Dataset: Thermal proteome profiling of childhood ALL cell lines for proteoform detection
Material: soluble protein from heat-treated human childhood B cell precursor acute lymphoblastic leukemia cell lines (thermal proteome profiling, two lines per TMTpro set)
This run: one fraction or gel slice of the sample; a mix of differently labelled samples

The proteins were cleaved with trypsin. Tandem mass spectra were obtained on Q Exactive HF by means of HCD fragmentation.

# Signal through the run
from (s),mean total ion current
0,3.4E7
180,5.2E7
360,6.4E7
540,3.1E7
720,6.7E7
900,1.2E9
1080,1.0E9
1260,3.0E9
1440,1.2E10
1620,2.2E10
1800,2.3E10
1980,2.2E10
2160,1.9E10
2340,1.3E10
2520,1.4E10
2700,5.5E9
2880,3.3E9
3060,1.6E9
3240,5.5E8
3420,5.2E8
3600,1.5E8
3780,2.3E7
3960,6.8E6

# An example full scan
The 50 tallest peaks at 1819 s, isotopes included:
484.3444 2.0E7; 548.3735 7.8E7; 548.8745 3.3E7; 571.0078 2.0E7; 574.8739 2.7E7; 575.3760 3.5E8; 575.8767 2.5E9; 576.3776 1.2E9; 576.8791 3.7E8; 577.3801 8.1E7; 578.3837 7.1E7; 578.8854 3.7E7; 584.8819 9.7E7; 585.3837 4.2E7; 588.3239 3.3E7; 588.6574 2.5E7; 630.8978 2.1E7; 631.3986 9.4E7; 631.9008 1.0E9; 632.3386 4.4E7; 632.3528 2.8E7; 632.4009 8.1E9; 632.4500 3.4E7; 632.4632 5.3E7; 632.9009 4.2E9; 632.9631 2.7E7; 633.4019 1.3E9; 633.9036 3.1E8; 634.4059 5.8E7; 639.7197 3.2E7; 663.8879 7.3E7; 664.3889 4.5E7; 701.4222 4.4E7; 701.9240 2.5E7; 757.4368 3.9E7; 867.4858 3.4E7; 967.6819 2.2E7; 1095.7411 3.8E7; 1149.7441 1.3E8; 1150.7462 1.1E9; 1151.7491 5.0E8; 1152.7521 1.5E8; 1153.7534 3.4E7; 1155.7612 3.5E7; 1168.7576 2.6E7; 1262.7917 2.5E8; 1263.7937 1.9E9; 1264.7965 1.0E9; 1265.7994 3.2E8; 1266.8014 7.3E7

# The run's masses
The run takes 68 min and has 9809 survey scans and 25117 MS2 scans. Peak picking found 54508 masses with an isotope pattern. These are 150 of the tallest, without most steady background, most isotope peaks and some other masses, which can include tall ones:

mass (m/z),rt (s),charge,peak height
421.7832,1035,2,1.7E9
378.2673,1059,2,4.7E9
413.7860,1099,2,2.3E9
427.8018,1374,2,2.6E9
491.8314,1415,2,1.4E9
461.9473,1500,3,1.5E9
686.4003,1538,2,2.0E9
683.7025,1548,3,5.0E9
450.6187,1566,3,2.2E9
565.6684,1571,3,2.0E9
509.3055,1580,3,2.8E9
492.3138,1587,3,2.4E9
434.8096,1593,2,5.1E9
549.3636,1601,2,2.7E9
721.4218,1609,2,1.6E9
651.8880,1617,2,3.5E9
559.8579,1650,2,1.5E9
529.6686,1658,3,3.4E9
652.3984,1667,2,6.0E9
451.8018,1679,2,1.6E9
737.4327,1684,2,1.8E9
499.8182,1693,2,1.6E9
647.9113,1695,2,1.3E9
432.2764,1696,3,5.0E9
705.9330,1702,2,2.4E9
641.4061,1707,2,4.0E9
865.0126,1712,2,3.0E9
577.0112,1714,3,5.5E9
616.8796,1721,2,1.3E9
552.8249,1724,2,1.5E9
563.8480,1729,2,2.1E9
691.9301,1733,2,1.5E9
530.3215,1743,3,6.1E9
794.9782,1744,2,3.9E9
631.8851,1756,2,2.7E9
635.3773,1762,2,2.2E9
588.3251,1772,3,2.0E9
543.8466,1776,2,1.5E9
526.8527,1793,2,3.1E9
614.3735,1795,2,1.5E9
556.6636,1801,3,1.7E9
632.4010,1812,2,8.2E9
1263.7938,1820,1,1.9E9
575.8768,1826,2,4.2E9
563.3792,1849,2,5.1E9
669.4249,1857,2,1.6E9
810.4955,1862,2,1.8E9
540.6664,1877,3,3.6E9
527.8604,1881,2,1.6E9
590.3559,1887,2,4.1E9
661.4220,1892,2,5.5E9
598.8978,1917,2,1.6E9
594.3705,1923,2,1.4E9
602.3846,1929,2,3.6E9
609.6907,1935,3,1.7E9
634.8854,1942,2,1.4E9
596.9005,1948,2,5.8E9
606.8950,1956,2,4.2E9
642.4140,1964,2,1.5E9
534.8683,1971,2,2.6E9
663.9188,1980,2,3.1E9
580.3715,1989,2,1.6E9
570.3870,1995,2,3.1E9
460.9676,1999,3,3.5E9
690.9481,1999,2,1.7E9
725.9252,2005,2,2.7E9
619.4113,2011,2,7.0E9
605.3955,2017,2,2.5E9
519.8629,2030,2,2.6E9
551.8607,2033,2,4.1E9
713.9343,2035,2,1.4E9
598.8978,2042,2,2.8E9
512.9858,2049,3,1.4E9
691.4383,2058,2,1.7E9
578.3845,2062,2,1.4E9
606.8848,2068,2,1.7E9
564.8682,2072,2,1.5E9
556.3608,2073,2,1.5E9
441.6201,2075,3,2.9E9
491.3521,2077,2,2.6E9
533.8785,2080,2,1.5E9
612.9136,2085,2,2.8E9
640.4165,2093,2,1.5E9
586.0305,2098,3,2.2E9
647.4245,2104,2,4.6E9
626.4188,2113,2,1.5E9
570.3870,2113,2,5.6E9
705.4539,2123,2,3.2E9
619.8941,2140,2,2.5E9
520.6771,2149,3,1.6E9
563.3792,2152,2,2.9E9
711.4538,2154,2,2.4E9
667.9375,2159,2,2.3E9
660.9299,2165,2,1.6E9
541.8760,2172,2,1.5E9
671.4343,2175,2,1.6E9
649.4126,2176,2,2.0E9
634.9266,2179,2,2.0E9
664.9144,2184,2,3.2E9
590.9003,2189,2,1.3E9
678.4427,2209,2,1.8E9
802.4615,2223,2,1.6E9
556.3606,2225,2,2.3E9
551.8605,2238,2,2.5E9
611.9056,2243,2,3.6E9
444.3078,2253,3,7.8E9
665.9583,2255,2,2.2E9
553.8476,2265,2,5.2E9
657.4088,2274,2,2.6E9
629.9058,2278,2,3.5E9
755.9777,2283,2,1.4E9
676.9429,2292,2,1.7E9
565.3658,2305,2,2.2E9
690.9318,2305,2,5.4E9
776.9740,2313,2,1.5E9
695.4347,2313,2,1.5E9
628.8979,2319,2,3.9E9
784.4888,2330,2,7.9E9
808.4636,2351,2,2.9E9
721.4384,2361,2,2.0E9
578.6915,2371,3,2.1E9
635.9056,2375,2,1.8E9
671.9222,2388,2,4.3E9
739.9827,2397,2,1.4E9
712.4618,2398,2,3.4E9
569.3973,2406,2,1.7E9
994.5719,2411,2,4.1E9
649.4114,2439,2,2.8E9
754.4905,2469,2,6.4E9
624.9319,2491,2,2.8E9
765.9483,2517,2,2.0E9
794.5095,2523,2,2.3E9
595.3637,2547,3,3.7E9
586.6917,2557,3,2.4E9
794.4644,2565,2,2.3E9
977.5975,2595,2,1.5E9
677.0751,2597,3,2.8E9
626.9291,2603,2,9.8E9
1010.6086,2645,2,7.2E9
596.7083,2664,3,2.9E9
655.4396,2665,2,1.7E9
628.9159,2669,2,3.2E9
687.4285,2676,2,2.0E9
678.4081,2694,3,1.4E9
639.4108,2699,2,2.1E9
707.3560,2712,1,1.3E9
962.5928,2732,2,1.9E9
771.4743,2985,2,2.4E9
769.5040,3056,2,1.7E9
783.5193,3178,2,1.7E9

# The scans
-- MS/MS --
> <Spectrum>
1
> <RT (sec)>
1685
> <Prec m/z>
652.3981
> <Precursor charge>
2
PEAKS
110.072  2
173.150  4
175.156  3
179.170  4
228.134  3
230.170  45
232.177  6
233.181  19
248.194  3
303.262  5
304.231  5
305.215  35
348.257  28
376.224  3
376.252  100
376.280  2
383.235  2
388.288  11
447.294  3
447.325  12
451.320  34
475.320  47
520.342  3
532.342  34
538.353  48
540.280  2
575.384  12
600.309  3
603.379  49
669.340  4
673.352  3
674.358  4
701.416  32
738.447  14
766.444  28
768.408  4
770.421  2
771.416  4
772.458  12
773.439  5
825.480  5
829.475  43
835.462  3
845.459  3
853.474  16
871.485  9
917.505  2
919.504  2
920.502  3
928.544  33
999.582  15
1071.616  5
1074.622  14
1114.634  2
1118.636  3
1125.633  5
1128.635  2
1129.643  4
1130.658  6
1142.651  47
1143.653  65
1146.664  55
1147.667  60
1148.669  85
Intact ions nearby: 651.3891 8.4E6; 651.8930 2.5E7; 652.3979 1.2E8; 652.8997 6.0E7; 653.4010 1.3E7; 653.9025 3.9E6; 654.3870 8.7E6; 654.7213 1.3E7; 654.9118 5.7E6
Assignments: 451.320 y1+ +K[+304.2071] | 538.353 y2+ +S | 701.416 y3+ +Y | 772.458 y4+ +A | 829.475 y5+ +G | 928.544 y6+ +V | 376.252 b1+ +[+304.2071]-A | 475.320 b2+ +V | 532.342 b3+ +G | 603.379 b4+ +A | 766.444 b5+ +Y | 853.474 b6+ +S | 520.342 y2-H2O+ | 835.462 b6-H2O+ | 348.257 a1+ | 447.325 a2+ | 575.384 a4+ | 738.447 a5+ | 825.480 a6+ | 228.134 VGA internal | 305.215 cleaved tag
Peptide candidates: {"[+304.2071]-AVGAYSK[+304.2071]": "99%"}
From: Protease 1 (P15636, Achromobacter lyticus), a common contaminant

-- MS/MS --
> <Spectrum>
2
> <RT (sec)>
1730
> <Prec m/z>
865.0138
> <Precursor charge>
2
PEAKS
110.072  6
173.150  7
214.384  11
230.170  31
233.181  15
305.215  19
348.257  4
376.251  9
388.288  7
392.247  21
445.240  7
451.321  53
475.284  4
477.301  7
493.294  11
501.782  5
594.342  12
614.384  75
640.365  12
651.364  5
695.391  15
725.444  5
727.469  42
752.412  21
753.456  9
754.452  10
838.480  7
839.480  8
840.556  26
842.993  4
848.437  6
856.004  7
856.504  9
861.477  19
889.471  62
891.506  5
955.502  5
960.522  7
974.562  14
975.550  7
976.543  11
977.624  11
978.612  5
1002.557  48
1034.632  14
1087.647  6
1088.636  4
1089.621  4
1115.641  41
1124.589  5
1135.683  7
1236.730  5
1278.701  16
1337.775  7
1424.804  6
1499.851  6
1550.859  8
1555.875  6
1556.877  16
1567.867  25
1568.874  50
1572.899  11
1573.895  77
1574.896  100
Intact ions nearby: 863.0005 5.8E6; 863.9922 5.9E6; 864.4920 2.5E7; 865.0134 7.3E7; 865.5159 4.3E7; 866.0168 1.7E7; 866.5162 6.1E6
Assignments: 451.321 y1+ +K[+304.2071] | 614.384 y2+ +Y | 727.469 y3+ +I | 840.556 y4+ +L | 1034.632 y6+ +GH | 1135.683 y7+ +T | 1236.730 y8+ +T | 1337.775 y9+ +T | 392.247 b1+ +[+304.2071]-S | 493.294 b2+ +T | 594.342 b3+ +T | 695.391 b4+ +T | 752.412 b5+ +G | 889.471 b6+ +H | 445.240 b6++ | 1002.557 b7+ +L | 501.782 b7++ | 1115.641 b8+ +I | 1278.701 b9+ +Y | 475.284 b2-H2O+ | 861.477 a6+ | 974.562 a7+ | 1087.647 a8+ | 856.004 prec-H2O++ | 856.504 prec-NH3++ | 110.072 Imm-H | 305.215 cleaved tag
Peptide candidates: {"[+304.2071]-STTTGHLIYK[+304.2071]": "99%"}
From: Elongation factor 1-alpha 1 (EEF1A1, P68104) (or a close relative)

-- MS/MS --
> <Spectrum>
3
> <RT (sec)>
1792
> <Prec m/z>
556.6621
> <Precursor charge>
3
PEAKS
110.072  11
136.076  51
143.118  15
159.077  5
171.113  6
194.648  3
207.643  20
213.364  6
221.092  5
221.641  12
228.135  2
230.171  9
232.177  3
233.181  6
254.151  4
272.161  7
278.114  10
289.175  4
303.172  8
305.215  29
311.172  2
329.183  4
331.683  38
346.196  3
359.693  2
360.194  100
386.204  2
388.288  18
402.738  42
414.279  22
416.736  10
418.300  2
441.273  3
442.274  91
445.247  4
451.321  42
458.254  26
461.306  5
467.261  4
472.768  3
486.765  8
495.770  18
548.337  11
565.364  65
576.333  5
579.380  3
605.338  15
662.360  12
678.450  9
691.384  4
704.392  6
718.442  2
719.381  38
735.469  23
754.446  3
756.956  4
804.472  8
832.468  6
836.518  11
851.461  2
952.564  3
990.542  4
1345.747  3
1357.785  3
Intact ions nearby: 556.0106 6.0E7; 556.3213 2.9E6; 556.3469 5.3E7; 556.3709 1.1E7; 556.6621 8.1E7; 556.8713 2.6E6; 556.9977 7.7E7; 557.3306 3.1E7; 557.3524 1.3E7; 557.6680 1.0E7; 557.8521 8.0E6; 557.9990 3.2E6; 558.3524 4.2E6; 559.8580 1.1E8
Assignments: 451.321 y1+ +K[+304.2071] | 565.364 y2+ +N | 678.450 y3+ +L | 735.469 y4+ +G | 836.518 y5+ +T | 442.274 b1+ +[+304.2071]-H | 221.641 b1++ | 605.338 b2+ +Y | 303.172 b2++ | 662.360 b3+ +G | 331.683 b3++ | 719.381 b4+ +G | 360.194 b4++ | 832.468 b5+ +L | 416.736 b5++ | 467.261 b6++ +T | 990.542 b7+ +G | 495.770 b7++ | 548.337 y2-NH3+ | 718.442 y4-NH3+ | 458.254 b6-H2O++ | 486.765 b7-H2O++ | 414.279 a1+ | 691.384 a4+ | 804.472 a5+ | 143.118 GL-CO internal | 159.077 TG internal | 171.113 GL internal | 221.092 YG internal | 228.135 LN internal | 254.151 GLT-H2O internal | 272.161 GLT internal | 278.114 YGG internal | 329.183 GGLT internal | 386.204 TGLN internal | 110.072 Imm-H | 136.076 Imm-Y | 305.215 cleaved tag
Peptide candidates: {"[+304.2071]-HYGGLTGLNK[+304.2071]": "99%"}
From: Phosphoglycerate mutase 1 (PGAM1, P18669) (or a close relative)

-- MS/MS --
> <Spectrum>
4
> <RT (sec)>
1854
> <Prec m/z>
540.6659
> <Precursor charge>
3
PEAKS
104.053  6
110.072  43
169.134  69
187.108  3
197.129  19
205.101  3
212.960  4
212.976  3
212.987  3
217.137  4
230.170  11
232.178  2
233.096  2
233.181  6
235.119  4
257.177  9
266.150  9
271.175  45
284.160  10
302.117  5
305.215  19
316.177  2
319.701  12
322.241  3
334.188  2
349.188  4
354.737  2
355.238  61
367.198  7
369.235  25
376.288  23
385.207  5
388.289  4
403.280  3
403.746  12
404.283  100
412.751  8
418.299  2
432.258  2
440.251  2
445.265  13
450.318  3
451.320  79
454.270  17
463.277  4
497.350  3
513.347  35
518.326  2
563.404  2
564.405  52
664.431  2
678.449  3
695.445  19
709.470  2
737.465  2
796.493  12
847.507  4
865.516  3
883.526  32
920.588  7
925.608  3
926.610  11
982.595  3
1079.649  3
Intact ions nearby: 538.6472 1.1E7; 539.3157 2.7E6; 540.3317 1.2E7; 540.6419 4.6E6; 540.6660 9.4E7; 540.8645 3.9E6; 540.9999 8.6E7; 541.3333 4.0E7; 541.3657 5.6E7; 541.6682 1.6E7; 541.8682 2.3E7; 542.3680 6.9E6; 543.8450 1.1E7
Assignments: 451.320 y1+ +K[+304.2071] | 564.405 y2+ +I | 695.445 y3+ +M | 796.493 y4+ +T | 883.526 y5+ +S | 982.595 y6+ +V | 1079.649 y7+ +P | 404.283 b1+ +[+304.2071]-V | 271.175 b2++ +H | 319.701 b3++ +P | 737.465 b4+ +V | 369.235 b4++ | 412.751 b5++ +S | 463.277 b6++ +T | 865.516 y5-H2O+ | 403.746 b5-H2O++ | 454.270 b6-H2O++ | 376.288 a1+ | 513.347 a2+ | 709.470 a4+ | 169.134 PV-CO internal | 187.108 VS internal | 197.129 PV internal | 205.101 TM-CO internal | 233.096 TM internal | 235.119 HP internal | 266.150 PVS-H2O internal | 284.160 PVS internal | 334.188 HPV internal | 385.207 PVST internal | 104.053 Imm-M | 110.072 Imm-H | 305.215 cleaved tag
Peptide candidates: {"[+304.2071]-VHPVSTMIK[+304.2071]": "99%"}
From: L-lactate dehydrogenase A chain (LDHA, P00338)

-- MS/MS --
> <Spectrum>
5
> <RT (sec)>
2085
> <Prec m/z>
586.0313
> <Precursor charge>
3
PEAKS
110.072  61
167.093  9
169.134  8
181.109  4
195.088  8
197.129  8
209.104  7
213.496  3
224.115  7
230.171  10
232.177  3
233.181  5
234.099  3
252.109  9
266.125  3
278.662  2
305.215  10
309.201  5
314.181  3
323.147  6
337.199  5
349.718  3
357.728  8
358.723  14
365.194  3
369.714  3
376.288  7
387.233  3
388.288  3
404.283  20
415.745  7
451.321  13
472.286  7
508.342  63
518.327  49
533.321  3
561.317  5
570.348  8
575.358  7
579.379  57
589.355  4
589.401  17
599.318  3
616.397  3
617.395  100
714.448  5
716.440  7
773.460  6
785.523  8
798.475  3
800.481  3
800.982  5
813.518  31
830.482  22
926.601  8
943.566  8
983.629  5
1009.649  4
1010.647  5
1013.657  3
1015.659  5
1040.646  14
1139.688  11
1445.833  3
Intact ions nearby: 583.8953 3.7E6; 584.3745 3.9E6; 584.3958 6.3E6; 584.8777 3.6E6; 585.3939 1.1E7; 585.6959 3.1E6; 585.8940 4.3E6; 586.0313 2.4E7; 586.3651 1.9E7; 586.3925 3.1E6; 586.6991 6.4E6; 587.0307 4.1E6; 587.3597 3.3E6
Assignments: 451.321 y1+ +K[+304.2071] | 508.342 y2+ +G | 579.379 y3+ +A | 716.440 y4+ +H | 358.723 y4++ | 773.460 y5+ +G | 387.233 y5++ | 830.482 y6+ +G | 415.745 y6++ | 943.566 y7+ +I | 472.286 y7++ | 1139.688 y9+ +PV | 570.348 y9++ | 404.283 b1+ +[+304.2071]-V | 518.327 b2+ +N | 617.395 b3+ +V | 714.448 b4+ +P | 813.518 b5+ +V | 926.601 b6+ +I | 983.629 b7+ +G | 1040.646 b8+ +G | 589.355 b9++ +H | 376.288 a1+ | 589.401 a3+ | 785.523 a5+ | 167.093 GH-CO internal | 169.134 VP-CO internal | 181.109 HA-CO internal | 195.088 GH internal | 197.129 VP internal | 209.104 HA internal | 252.109 GGH internal | 266.125 GHA internal | 323.147 GGHA internal | 365.194 IGGH internal | 561.317 PVIGGH internal | 110.072 Imm-H | 305.215 cleaved tag
Peptide candidates: {"[+304.2071]-VNVPVIGGHAGK[+304.2071]": "99%"}
From: Malate dehydrogenase, mitochondrial (MDH2, P40926)

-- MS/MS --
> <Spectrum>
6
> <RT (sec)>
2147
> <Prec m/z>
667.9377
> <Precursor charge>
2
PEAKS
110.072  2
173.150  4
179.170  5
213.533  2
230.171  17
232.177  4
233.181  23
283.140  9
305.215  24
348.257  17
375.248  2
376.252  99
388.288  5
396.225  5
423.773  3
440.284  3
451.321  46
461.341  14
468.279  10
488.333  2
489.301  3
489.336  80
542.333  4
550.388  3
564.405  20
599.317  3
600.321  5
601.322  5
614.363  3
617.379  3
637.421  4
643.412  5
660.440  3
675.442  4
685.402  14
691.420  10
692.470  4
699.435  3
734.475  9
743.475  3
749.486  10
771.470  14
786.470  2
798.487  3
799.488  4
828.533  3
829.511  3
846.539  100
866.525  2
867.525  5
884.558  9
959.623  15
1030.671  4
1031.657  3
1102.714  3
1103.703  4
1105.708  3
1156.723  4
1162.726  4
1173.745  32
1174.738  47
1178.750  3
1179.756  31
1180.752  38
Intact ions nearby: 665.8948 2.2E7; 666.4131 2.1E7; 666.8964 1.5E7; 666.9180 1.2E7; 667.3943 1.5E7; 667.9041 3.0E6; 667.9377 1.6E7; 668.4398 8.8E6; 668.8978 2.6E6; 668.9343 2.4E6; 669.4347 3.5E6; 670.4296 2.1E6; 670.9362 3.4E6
Assignments: 451.321 y1+ +K[+304.2071] | 564.405 y2+ +L | 692.470 y3+ +Q | 749.486 y4+ +G | 375.248 y4++ | 846.539 y5+ +P | 423.773 y5++ | 959.623 y6+ +L | 376.252 b1+ +[+304.2071]-A | 489.336 b2+ +L | 643.412 b4+ +PG | 771.470 b5+ +Q | 884.558 b6+ +L | 675.442 y3-NH3+ | 829.511 y5-NH3+ | 867.525 b6-NH3+ | 348.257 a1+ | 461.341 a2+ | 743.475 a5+ | 283.140 PGQ internal | 396.225 LPGQ internal | 305.215 cleaved tag
Peptide candidates: {"[+304.2071]-ALPGQLK[+304.2071]": "99%"}
From: Glutathione S-transferase P (GSTP1, P09211)

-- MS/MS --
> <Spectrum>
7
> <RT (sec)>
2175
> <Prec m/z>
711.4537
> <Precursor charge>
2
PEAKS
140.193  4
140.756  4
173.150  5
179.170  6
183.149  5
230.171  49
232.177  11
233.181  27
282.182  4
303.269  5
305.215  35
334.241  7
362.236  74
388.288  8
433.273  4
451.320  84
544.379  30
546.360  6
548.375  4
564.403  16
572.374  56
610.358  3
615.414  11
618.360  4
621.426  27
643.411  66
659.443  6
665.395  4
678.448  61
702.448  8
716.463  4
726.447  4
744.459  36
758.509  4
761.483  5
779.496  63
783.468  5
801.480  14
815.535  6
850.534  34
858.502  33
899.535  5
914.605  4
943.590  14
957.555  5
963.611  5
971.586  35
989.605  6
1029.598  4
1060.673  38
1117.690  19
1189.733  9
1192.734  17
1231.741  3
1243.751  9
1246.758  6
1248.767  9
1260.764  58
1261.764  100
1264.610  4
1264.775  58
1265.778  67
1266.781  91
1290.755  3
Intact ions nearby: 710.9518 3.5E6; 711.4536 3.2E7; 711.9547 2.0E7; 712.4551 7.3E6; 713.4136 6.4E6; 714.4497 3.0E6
Assignments: 451.320 y1+ +K[+304.2071] | 564.403 y2+ +I | 621.426 y3+ +G | 678.448 y4+ +G | 779.496 y5+ +T | 850.534 y6+ +A | 963.611 y7+ +L | 1060.673 y8+ +P | 362.236 b1+ +[+304.2071]-G | 572.374 b3+ +PL | 643.411 b4+ +A | 744.459 b5+ +T | 801.480 b6+ +G | 858.502 b7+ +G | 971.586 b8+ +I | 761.483 y5-H2O+ | 726.447 b5-H2O+ | 783.468 b6-H2O+ | 334.241 a1+ | 544.379 a3+ | 615.414 a4+ | 716.463 a5+ | 943.590 a8+ | 702.448 prec-H2O++ | 282.182 PLA internal | 305.215 cleaved tag
Peptide candidates: {"[+304.2071]-GPLATGGIK[+304.2071]": "99%"}
From: Translation machinery-associated protein 7B (TMA7B, A0A024R1R8) (or a close relative)

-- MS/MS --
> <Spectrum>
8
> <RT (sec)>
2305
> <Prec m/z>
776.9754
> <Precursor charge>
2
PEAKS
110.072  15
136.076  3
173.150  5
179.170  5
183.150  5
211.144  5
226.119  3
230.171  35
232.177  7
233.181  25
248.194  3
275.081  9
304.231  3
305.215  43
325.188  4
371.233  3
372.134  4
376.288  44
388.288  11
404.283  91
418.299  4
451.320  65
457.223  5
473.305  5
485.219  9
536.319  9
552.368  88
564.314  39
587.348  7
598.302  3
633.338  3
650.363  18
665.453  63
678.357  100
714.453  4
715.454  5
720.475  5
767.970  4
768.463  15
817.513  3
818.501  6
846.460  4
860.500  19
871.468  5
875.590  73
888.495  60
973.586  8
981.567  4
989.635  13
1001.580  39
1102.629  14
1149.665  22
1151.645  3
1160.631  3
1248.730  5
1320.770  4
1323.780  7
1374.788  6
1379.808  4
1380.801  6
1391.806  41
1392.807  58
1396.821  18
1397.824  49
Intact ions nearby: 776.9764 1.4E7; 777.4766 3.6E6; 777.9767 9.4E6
Assignments: 451.320 y1+ +K[+304.2071] | 552.368 y2+ +T | 665.453 y3+ +I | 875.590 y5+ +PI | 989.635 y6+ +N | 1149.665 y7+ +C[+57.0215] | 404.283 b1+ +[+304.2071]-V | 564.314 b2+ +C[+57.0215] | 678.357 b3+ +N | 888.495 b5+ +PI | 1001.580 b6+ +I | 1102.629 b7+ +T | 871.468 b5-NH3+ | 376.288 a1+ | 536.319 a2+ | 650.363 a3+ | 860.500 a5+ | 973.586 a6+ | 767.970 prec-H2O++ | 768.463 prec-NH3++ | 183.150 PI-CO internal | 211.144 PI internal | 275.081 C[+57.0215]N internal | 325.188 NPI internal | 372.134 C[+57.0215]NP internal | 485.219 C[+57.0215]NPI internal | 305.215 cleaved tag
Peptide candidates: {"[+304.2071]-VC[+57.0215]NPIITK[+304.2071]": "98%"}
From: Heat shock cognate 71 kDa protein (HSPA8, P11142)

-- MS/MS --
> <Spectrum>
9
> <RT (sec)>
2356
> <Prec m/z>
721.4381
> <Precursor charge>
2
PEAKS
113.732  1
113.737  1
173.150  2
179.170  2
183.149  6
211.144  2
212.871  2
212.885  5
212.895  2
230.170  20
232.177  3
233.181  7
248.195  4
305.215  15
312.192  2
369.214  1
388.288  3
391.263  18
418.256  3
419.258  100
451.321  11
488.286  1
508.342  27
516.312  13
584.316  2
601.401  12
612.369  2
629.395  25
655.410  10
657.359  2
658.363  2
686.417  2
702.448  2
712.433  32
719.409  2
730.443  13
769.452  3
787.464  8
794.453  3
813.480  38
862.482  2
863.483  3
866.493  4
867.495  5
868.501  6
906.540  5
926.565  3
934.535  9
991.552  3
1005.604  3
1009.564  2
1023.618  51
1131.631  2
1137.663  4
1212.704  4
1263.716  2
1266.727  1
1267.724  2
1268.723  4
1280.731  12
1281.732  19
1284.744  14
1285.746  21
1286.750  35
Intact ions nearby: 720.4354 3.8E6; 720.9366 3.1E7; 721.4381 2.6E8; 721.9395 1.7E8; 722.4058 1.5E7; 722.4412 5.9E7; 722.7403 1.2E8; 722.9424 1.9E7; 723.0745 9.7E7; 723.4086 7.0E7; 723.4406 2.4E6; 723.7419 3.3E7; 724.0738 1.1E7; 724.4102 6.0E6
Assignments: 451.321 y1+ +K[+304.2071] | 508.342 y2+ +G | 655.410 y3+ +F | 712.433 y4+ +G | 813.480 y5+ +T | 926.565 y6+ +I | 1023.618 y7+ +P | 419.258 b1+ +[+304.2071]-N | 516.312 b2+ +P | 629.395 b3+ +I | 730.443 b4+ +T | 787.464 b5+ +G | 934.535 b6+ +F | 991.552 b7+ +G | 1005.604 y7-H2O+ | 612.369 b3-NH3+ | 769.452 b5-H2O+ | 391.263 a1+ | 601.401 a3+ | 702.448 a4+ | 906.540 a6+ | 183.149 PI-CO internal | 211.144 PI internal | 312.192 PIT internal | 369.214 PITG internal | 305.215 cleaved tag
Peptide candidates: {"[+304.2071]-NPITGFGK[+304.2071]": "99%"}
From: Isoform 1 of Four and a half LIM domains protein 1 (FHL1, Q13642-1) (or a close relative)

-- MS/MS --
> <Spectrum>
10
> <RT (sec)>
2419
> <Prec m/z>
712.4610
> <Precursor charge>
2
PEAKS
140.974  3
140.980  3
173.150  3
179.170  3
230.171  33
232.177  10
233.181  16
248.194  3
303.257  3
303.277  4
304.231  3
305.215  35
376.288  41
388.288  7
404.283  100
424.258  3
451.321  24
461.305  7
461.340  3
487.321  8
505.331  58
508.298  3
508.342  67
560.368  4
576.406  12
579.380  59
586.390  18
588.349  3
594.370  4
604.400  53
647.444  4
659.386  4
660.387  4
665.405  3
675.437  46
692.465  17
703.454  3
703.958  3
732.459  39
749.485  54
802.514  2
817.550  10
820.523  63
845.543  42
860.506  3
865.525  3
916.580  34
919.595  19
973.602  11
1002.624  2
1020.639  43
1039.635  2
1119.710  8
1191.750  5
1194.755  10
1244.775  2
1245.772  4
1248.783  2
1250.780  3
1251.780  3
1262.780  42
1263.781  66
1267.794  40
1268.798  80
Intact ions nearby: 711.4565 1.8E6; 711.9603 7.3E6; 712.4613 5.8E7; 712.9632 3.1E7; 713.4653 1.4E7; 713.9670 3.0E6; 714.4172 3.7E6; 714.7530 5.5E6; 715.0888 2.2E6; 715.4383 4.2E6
Assignments: 451.321 y1+ +K[+304.2071] | 508.342 y2+ +G | 579.380 y3+ +A | 692.465 y4+ +L | 749.485 y5+ +G | 820.523 y6+ +A | 919.595 y7+ +V | 1020.639 y8+ +T | 404.283 b1+ +[+304.2071]-V | 505.331 b2+ +T | 604.400 b3+ +V | 675.437 b4+ +A | 732.459 b5+ +G | 845.543 b6+ +L | 916.580 b7+ +A | 973.602 b8+ +G | 1002.624 y8-H2O+ | 487.321 b2-H2O+ | 586.390 b3-H2O+ | 376.288 a1+ | 576.406 a3+ | 647.444 a4+ | 817.550 a6+ | 703.454 prec-H2O++ | 305.215 cleaved tag | 703.958 prec-H2O++ isotope
Peptide candidates: {"[+304.2071]-VTVAGLAGK[+304.2071]": "99%"}
From: Parkinson disease protein 7 (PARK7, Q99497)

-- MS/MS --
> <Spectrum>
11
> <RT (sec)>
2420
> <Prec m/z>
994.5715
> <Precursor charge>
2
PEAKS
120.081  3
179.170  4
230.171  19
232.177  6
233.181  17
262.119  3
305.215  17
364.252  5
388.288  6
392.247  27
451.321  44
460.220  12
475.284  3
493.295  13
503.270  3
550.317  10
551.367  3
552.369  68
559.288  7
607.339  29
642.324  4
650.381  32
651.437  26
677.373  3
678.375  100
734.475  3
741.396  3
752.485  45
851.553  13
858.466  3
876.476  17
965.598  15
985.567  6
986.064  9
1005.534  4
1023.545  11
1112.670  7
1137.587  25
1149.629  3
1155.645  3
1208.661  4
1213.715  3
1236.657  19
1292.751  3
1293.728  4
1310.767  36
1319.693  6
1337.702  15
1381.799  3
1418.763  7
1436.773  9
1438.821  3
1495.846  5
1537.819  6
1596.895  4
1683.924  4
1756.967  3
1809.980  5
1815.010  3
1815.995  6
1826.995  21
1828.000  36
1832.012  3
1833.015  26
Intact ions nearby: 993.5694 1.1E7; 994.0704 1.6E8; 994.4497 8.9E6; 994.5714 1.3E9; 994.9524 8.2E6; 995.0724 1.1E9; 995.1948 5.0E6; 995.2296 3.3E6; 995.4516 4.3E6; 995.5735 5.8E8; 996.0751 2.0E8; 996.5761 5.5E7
Assignments: 451.321 y1+ +K[+304.2071] | 552.369 y2+ +T | 651.437 y3+ +V | 752.485 y4+ +T | 851.553 y5+ +V | 965.598 y6+ +N | 1112.670 y7+ +F | 1213.715 y8+ +T | 1310.767 y9+ +P | 1381.799 y10+ +A | 1438.821 y11+ +G | 1495.846 y12+ +G | 1596.895 y13+ +T | 392.247 b1+ +[+304.2071]-S | 493.295 b2+ +T | 550.317 b3+ +G | 607.339 b4+ +G | 678.375 b5+ +A | 876.476 b7+ +PT | 1023.545 b8+ +F | 1137.587 b9+ +N | 1236.657 b10+ +V | 1337.702 b11+ +T | 1436.773 b12+ +V | 1537.819 b13+ +T | 734.475 y4-H2O+ | 1292.751 y9-H2O+ | 475.284 b2-H2O+ | 858.466 b7-H2O+ | 1005.534 b8-H2O+ | 1319.693 b11-H2O+ | 1418.763 b12-H2O+ | 364.252 a1+ | 650.381 a5+ | 1208.661 a10+ | 985.567 prec-H2O++ | 986.064 prec-NH3++ | 262.119 FN internal | 460.220 PTFN internal | 559.288 PTFNV internal | 120.081 Imm-F | 305.215 cleaved tag
Peptide candidates: {"[+304.2071]-STGGAPTFNVTVTK[+304.2071]": "99%"}
From: Profilin-1 (PFN1, P07737)

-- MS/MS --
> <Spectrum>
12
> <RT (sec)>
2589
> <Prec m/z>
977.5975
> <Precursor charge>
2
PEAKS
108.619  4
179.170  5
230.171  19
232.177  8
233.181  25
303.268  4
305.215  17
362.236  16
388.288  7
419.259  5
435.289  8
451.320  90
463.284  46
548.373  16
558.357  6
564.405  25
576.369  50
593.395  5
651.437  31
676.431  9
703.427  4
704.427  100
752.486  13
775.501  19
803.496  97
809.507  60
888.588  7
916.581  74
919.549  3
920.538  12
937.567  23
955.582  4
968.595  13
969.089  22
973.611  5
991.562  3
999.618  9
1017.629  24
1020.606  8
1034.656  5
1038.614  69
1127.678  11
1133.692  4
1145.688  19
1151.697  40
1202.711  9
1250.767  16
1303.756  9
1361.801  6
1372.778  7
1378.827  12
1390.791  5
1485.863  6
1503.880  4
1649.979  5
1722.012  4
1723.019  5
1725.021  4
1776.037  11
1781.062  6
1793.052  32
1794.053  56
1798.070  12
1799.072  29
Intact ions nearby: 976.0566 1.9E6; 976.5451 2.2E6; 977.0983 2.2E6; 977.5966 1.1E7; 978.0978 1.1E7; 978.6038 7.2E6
Assignments: 451.320 y1+ +K[+304.2071] | 564.405 y2+ +L | 651.437 y3+ +S | 752.486 y4+ +T | 809.507 y5+ +G | 937.567 y6+ +Q | 1038.614 y7+ +T | 1151.697 y8+ +I | 1250.767 y9+ +V | 1378.827 y10+ +Q | 362.236 b1+ +[+304.2071]-G | 463.284 b2+ +T | 576.369 b3+ +I | 704.427 b4+ +Q | 803.496 b5+ +V | 916.581 b6+ +I | 1017.629 b7+ +T | 1145.688 b8+ +Q | 1202.711 b9+ +G | 1303.756 b10+ +T | 1390.791 b11+ +S | 1503.880 b12+ +L | 919.549 y6-H2O+ | 920.538 y6-NH3+ | 1020.606 y7-H2O+ | 1133.692 y8-H2O+ | 1361.801 y10-NH3+ | 558.357 b3-H2O+ | 999.618 b7-H2O+ | 1127.678 b8-H2O+ | 1372.778 b11-H2O+ | 1485.863 b12-H2O+ | 435.289 a2+ | 548.373 a3+ | 676.431 a4+ | 775.501 a5+ | 888.588 a6+ | 968.595 prec-H2O++ | 969.089 prec-NH3++ | 305.215 cleaved tag
Peptide candidates: {"[+304.2071]-GTIQVITQGTSLK[+304.2071]": "99%"}
From: D-3-phosphoglycerate dehydrogenase (PHGDH, O43175)

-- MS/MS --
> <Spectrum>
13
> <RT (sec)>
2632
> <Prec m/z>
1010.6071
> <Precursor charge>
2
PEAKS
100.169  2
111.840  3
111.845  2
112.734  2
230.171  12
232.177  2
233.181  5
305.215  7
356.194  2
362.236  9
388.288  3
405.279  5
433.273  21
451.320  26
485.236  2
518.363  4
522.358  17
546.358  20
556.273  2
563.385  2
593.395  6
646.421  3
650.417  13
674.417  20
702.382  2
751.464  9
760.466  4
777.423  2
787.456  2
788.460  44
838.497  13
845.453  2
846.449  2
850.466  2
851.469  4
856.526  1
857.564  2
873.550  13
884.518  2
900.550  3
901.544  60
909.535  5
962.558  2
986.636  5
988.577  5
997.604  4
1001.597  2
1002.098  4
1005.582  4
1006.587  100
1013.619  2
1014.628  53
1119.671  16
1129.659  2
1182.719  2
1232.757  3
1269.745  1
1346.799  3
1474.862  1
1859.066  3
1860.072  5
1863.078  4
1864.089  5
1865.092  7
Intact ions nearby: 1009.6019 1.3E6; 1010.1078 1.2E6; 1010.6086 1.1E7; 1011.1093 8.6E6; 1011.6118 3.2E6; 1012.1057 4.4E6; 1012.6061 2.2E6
Assignments: 451.320 y1+ +K[+304.2071] | 522.358 y2+ +A | 593.395 y3+ +A | 650.417 y4+ +G | 751.464 y5+ +T | 838.497 y6+ +S | 909.535 y7+ +A | 1006.587 y8+ +P | 1119.671 y9+ +I | 1232.757 y10+ +I | 1346.799 y11+ +N | 1474.862 y12+ +Q | 362.236 b1+ +[+304.2071]-G | 433.273 b2+ +A | 546.358 b3+ +L | 674.417 b4+ +Q | 788.460 b5+ +N | 901.544 b6+ +I | 1014.628 b7+ +I | 1182.719 b9+ +PA | 1269.745 b10+ +S | 988.577 y8-H2O+ | 884.518 b6-NH3+ | 997.604 b7-NH3+ | 405.279 a2+ | 518.363 a3+ | 646.421 a4+ | 760.466 a5+ | 873.550 a6+ | 986.636 a7+ | 1001.597 prec-H2O++ | 1002.098 prec-NH3++ | 356.194 LQN internal | 485.236 PASTGA internal | 305.215 cleaved tag
Peptide candidates: {"[+304.2071]-GALQNIIPASTGAAK[+304.2071]": "99%"}
From: Glyceraldehyde-3-phosphate dehydrogenase (GAPDH, P04406)

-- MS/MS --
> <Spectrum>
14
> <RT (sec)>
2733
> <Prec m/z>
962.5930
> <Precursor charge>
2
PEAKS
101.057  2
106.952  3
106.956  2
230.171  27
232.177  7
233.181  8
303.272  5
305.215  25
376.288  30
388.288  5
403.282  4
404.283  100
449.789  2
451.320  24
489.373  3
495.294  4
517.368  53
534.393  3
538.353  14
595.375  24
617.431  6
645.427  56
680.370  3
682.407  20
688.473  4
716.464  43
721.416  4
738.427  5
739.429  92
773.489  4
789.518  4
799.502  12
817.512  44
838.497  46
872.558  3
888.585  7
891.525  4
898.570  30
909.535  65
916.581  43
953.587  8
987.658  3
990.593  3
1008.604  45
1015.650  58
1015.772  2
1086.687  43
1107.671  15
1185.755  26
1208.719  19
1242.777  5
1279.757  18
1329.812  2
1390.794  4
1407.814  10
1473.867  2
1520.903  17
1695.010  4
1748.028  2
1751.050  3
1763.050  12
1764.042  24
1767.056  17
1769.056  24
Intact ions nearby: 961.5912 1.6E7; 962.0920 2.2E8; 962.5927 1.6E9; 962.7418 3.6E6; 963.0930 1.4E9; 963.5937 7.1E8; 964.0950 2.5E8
Assignments: 451.320 y1+ +K[+304.2071] | 538.353 y2+ +S | 595.375 y3+ +G | 682.407 y4+ +S | 739.429 y5+ +G | 838.497 y6+ +V | 909.535 y7+ +A | 1008.604 y8+ +V | 1107.671 y9+ +V | 1208.719 y10+ +T | 1279.757 y11+ +A | 1407.814 y12+ +Q | 1520.903 y13+ +L | 404.283 b1+ +[+304.2071]-V | 517.368 b2+ +L | 645.427 b3+ +Q | 716.464 b4+ +A | 817.512 b5+ +T | 916.581 b6+ +V | 1015.650 b7+ +V | 1086.687 b8+ +A | 1185.755 b9+ +V | 1242.777 b10+ +G | 1329.812 b11+ +S | 1473.867 b13+ +GS | 721.416 y5-H2O+ | 891.525 y7-H2O+ | 990.593 y8-H2O+ | 1390.794 y12-NH3+ | 799.502 b5-H2O+ | 898.570 b6-H2O+ | 376.288 a1+ | 489.373 a2+ | 617.431 a3+ | 688.473 a4+ | 789.518 a5+ | 888.585 a6+ | 987.658 a7+ | 953.587 prec-H2O++ | 305.215 cleaved tag
Peptide candidates: {"[+304.2071]-VLQATVVAVGSGSK[+304.2071]": "99%"}
From: 10 kDa heat shock protein, mitochondrial (HSPE1, P61604)

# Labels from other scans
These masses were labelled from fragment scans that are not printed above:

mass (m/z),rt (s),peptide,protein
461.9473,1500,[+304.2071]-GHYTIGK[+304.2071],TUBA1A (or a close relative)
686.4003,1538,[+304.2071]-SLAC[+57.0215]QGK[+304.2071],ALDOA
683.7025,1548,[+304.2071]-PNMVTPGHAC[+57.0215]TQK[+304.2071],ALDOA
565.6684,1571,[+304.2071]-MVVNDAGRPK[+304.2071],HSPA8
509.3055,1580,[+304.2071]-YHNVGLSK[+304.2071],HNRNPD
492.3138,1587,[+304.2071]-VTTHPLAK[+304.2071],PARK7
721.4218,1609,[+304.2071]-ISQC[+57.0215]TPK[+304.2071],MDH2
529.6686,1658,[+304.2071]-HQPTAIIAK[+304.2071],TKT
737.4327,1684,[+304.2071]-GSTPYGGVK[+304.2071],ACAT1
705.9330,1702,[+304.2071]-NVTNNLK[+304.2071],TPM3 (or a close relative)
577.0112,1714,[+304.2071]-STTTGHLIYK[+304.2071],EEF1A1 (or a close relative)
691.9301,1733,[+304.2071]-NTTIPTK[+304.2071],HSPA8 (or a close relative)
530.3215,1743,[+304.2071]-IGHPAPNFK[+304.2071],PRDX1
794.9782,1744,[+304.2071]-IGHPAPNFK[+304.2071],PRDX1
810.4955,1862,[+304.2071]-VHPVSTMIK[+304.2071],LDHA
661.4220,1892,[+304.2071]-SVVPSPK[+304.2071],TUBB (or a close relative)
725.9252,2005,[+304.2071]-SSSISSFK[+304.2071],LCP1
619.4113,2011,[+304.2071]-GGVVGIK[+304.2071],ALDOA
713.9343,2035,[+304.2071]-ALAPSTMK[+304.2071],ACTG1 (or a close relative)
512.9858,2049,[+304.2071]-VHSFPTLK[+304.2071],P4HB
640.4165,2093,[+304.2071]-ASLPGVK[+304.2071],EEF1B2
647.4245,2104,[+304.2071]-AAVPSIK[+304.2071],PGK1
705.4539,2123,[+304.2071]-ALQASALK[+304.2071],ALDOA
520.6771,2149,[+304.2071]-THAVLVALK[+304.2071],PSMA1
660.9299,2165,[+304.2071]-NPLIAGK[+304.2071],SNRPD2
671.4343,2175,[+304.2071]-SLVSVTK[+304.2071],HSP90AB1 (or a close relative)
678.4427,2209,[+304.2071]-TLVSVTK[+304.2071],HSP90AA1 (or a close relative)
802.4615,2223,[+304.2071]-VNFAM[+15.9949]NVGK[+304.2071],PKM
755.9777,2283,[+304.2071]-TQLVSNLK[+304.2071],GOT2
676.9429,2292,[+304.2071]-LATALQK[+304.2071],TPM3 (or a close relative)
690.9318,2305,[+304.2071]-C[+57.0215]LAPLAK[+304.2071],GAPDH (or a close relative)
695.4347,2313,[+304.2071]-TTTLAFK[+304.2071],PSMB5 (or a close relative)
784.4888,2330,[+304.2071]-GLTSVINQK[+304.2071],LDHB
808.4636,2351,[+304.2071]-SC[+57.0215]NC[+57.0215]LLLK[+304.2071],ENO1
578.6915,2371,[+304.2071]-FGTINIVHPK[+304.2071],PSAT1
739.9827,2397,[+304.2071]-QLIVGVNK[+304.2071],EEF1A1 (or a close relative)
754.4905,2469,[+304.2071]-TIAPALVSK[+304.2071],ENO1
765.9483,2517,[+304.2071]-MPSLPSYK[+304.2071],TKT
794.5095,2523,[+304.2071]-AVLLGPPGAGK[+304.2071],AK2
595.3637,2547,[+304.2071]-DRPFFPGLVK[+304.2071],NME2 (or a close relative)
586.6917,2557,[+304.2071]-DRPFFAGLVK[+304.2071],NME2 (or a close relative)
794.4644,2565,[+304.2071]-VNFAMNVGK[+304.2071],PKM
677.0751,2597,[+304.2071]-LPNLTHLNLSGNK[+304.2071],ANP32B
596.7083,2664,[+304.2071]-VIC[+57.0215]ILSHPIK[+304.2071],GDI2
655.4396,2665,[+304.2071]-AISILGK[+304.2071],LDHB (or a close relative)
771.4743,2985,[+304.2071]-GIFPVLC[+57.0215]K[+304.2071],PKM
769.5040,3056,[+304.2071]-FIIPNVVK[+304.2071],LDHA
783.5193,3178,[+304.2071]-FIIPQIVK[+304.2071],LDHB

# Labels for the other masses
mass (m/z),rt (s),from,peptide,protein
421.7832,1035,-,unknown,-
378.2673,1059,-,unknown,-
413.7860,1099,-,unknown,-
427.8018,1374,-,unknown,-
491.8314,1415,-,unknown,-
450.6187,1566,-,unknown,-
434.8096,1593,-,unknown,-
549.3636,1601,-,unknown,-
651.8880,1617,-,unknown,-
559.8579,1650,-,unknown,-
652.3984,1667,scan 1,[+304.2071]-AVGAYSK[+304.2071],"Protease 1 (P15636) of Achromobacter lyticus, a contaminant"
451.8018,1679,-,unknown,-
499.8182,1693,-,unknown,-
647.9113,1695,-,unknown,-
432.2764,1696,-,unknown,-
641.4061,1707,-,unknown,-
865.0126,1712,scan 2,[+304.2071]-STTTGHLIYK[+304.2071],EEF1A1 (or a close relative)
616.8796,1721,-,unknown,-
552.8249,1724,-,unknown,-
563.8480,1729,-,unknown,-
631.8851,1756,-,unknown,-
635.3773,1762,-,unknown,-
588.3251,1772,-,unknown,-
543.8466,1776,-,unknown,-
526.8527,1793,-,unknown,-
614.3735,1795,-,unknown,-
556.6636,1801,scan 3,[+304.2071]-HYGGLTGLNK[+304.2071],PGAM1 (or a close relative)
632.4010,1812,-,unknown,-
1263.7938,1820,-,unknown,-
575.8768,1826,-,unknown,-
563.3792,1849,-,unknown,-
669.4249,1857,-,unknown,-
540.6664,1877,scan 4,[+304.2071]-VHPVSTMIK[+304.2071],LDHA
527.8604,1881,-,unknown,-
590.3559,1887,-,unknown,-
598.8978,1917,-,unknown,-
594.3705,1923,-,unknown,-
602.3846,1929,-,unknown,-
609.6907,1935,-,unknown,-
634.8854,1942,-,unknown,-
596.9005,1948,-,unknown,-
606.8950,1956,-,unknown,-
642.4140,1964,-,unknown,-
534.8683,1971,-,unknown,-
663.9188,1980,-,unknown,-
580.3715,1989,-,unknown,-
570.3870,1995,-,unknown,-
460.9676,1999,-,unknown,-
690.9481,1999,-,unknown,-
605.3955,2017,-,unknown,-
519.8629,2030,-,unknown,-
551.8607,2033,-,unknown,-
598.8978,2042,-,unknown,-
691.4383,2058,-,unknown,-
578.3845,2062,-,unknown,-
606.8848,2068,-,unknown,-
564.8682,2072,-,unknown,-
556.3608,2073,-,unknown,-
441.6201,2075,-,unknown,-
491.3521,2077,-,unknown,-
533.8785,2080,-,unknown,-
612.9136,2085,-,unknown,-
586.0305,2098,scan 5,[+304.2071]-VNVPVIGGHAGK[+304.2071],MDH2
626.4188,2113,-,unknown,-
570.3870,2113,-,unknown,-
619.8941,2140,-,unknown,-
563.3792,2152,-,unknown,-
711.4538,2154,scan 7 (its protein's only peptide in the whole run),[+304.2071]-GPLATGGIK[+304.2071],TMA7B (or a close relative) (rests on one peptide)
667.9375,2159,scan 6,[+304.2071]-ALPGQLK[+304.2071],GSTP1
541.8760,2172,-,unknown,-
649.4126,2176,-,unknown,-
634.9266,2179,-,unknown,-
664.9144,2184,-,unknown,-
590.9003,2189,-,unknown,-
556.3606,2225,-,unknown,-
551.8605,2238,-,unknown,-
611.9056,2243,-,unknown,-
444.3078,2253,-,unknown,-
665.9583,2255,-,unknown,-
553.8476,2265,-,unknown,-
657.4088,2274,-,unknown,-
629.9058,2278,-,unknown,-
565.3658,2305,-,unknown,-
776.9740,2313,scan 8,[+304.2071]-VC[+57.0215]NPIITK[+304.2071],HSPA8
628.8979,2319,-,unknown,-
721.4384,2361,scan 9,[+304.2071]-NPITGFGK[+304.2071],FHL1 (or a close relative)
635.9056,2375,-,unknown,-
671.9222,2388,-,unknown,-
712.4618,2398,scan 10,[+304.2071]-VTVAGLAGK[+304.2071],PARK7
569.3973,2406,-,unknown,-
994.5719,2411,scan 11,[+304.2071]-STGGAPTFNVTVTK[+304.2071],PFN1
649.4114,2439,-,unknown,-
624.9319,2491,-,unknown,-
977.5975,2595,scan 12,[+304.2071]-GTIQVITQGTSLK[+304.2071],PHGDH
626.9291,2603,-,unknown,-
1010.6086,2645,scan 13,[+304.2071]-GALQNIIPASTGAAK[+304.2071],GAPDH
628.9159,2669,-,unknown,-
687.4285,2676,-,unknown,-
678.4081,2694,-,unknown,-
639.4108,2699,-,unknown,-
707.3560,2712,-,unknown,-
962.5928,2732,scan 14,[+304.2071]-VLQATVVAVGSGSK[+304.2071],HSPE1

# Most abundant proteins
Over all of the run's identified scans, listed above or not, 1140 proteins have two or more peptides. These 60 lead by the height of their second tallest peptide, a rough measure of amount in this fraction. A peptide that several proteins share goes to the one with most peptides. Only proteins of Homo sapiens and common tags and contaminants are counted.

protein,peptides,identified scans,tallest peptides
"Glyceraldehyde-3-phosphate dehydrogenase (GAPDH, P04406)",30,76,7.2E9 5.4E9 1.3E9
"Fructose-bisphosphate aldolase A (ALDOA, P04075)",12,32,7.0E9 5.0E9 3.2E9
"Elongation factor 1-alpha 1 (EEF1A1, P68104) (or a close relative)",13,24,5.5E9 3.6E9 1.4E9
"Alpha-enolase (ENO1, P06733)",15,33,6.4E9 2.9E9 9.1E8
"Isoform 3 of Nucleoside diphosphate kinase B (NME2, P22392-2) (or a close relative)",7,10,3.7E9 2.4E9 1.0E8
"Parkinson disease protein 7 (PARK7, Q99497)",6,10,3.4E9 2.4E9 1.0E9
"Pyruvate kinase PKM (PKM, P14618)",12,25,2.4E9 2.3E9 1.2E8
"Phosphoglycerate kinase 1 (PGK1, P00558)",15,28,4.6E9 2.0E9 6.6E8
"Transketolase (TKT, P29401)",11,20,3.4E9 2.0E9 4.4E8
"L-lactate dehydrogenase B chain (LDHB, P07195)",15,37,7.9E9 1.7E9 1.7E9
"L-lactate dehydrogenase A chain (LDHA, P00338)",13,30,3.6E9 1.7E9 3.2E8
"Tropomyosin alpha-3 chain (TPM3, P06753) (or a close relative)",3,4,2.4E9 1.7E9 3.1E7
"Malate dehydrogenase, mitochondrial (MDH2, P40926)",16,22,2.2E9 1.6E9 5.7E8
"Heat shock cognate 71 kDa protein (HSPA8, P11142)",21,32,2.0E9 1.5E9 1.5E9
"Actin, cytoplasmic 2 (ACTG1, P63261) (or a close relative)",18,102,5.4E9 1.4E9 9.0E8
"Ubiquitin-like modifier-activating enzyme 1 (UBA1, P22314)",7,7,1.5E9 1.1E9 4.3E8
"Phosphoserine aminotransferase (PSAT1, Q9Y617)",9,11,2.1E9 1.0E9 5.8E7
"Triosephosphate isomerase (TPI1, P60174)",13,17,9.3E8 9.0E8 3.0E8
"Profilin-1 (PFN1, P07737)",13,29,4.1E9 8.8E8 8.7E8
"Tubulin beta chain (TUBB, P07437)",31,51,5.5E9 8.4E8 6.8E8
"Protease 1 (P15636, Achromobacter lyticus), a common contaminant",12,15,6.0E9 7.3E8 1.6E8
"Glutathione S-transferase P (GSTP1, P09211)",8,11,2.3E9 6.6E8 4.8E8
"Proteasome subunit alpha type-4 (PSMA4, P25789)",8,9,6.3E8 6.3E8 7.2E7
"Proteasome subunit alpha type-1 (PSMA1, P25786)",5,8,1.6E9 6.3E8 1.2E8
"Delta(3,5)-Delta(2,4)-dienoyl-CoA isomerase, mitochondrial (ECH1, Q13011)",4,5,1.2E9 5.8E8 7.8E6
"D-3-phosphoglycerate dehydrogenase (PHGDH, O43175)",11,17,1.5E9 5.1E8 2.5E8
"Malate dehydrogenase, cytoplasmic (MDH1, P40925)",7,10,1.2E9 5.0E8 8.6E7
"T-complex protein 1 subunit zeta (CCT6A, P40227)",4,5,5.0E8 5.0E8 3.1E7
"Heat shock 70 kDa protein 4 (HSPA4, P34932)",8,9,5.4E8 4.9E8 2.7E8
"Fatty acid synthase (FASN, P49327)",14,17,6.4E8 4.6E8 1.0E8
"10 kDa heat shock protein, mitochondrial (HSPE1, P61604)",7,13,1.9E9 4.6E8 8.0E7
"Isoform 2 of Muscleblind-like protein 1 (MBNL1, Q9NR56-2) (or a close relative)",7,11,5.4E8 4.6E8 3.9E8
"Alpha-actinin-4 (ACTN4, O43707)",12,17,4.8E8 4.5E8 1.6E8
"Histone H1.3 (H1-3, P16402)",5,5,8.4E8 4.2E8 3.7E8
"Myosin-9 (MYH9, P35579)",13,19,9.3E8 3.8E8 3.5E8
"Actin-related protein 2/3 complex subunit 1A (ARPC1A, Q92747)",5,5,4.3E8 3.8E8 8.8E7
"Rab GDP dissociation inhibitor beta (GDI2, P50395)",9,18,2.9E9 3.7E8 3.2E8
"Dihydrolipoyl dehydrogenase, mitochondrial (DLD, P09622)",3,6,6.7E8 3.7E8 2.4E7
"Acidic leucine-rich nuclear phosphoprotein 32 family member A (ANP32A, P39687)",9,12,9.8E8 3.6E8 5.3E7
"Heterogeneous nuclear ribonucleoprotein U (HNRNPU, Q00839)",4,7,6.2E8 3.6E8 3.1E7
"Host cell factor 1 (HCFC1, P51610)",18,28,3.7E8 3.5E8 2.5E8
"Septin-9 (SEPTIN9, Q9UHD8)",16,26,3.6E8 3.5E8 3.2E8
"T-complex protein 1 subunit delta (CCT4, P50991)",13,15,9.6E8 3.5E8 2.0E8
"Adenosine deaminase (ADA, P00813)",3,4,5.8E8 3.5E8 7.9E6
"Vacuolar protein sorting-associated protein 29 (VPS29, Q9UBQ0)",5,6,3.5E8 3.4E8 2.3E8
"Nucleophosmin (NPM1, P06748)",4,4,6.4E8 3.4E8 4.4E7
"Metallothionein-2 (MT2A, P02795) (or a close relative)",6,7,1.1E9 3.3E8 2.5E8
"Ras-related C3 botulinum toxin substrate 1 (RAC1, P63000)",3,7,5.9E8 3.2E8 2.2E7
"Small ribosomal subunit protein uS17 (RPS11, P62280)",3,3,3.7E8 3.2E8 1.5E8
"ATP-dependent RNA helicase DHX15 (DHX15, O43143)",11,16,1.0E9 3.1E8 1.9E7
"26S proteasome non-ATPase regulatory subunit 1 (PSMD1, Q99460)",12,15,3.5E8 3.1E8 2.7E8
"Nucleolin (NCL, P19338)",6,7,5.1E8 3.1E8 1.9E8
"Endoplasmin (HSP90B1, P14625)",4,7,3.3E8 3.1E8 1.5E8
"Isoform 1 of Four and a half LIM domains protein 1 (FHL1, Q13642-1) (or a close relative)",4,6,2.0E9 3.0E8 3.9E7
"Elongation factor 1-beta (EEF1B2, P24534)",3,4,1.5E9 3.0E8 9.9E6
"Filamin-B (FLNB, O75369)",14,20,2.9E8 2.8E8 2.5E8
"Heat shock protein HSP 90-alpha (HSP90AA1, P07900)",10,13,1.8E9 2.8E8 3.7E7
"Aspartate aminotransferase, cytoplasmic (GOT1, P17174)",3,4,3.8E8 2.8E8 6.2E7
"Serine/threonine-protein kinase PAK 2 (PAK2, Q13177)",7,10,3.3E8 2.7E8 8.5E7
"Obg-like ATPase 1 (OLA1, Q9NTK5)",6,9,5.5E8 2.7E8 1.6E8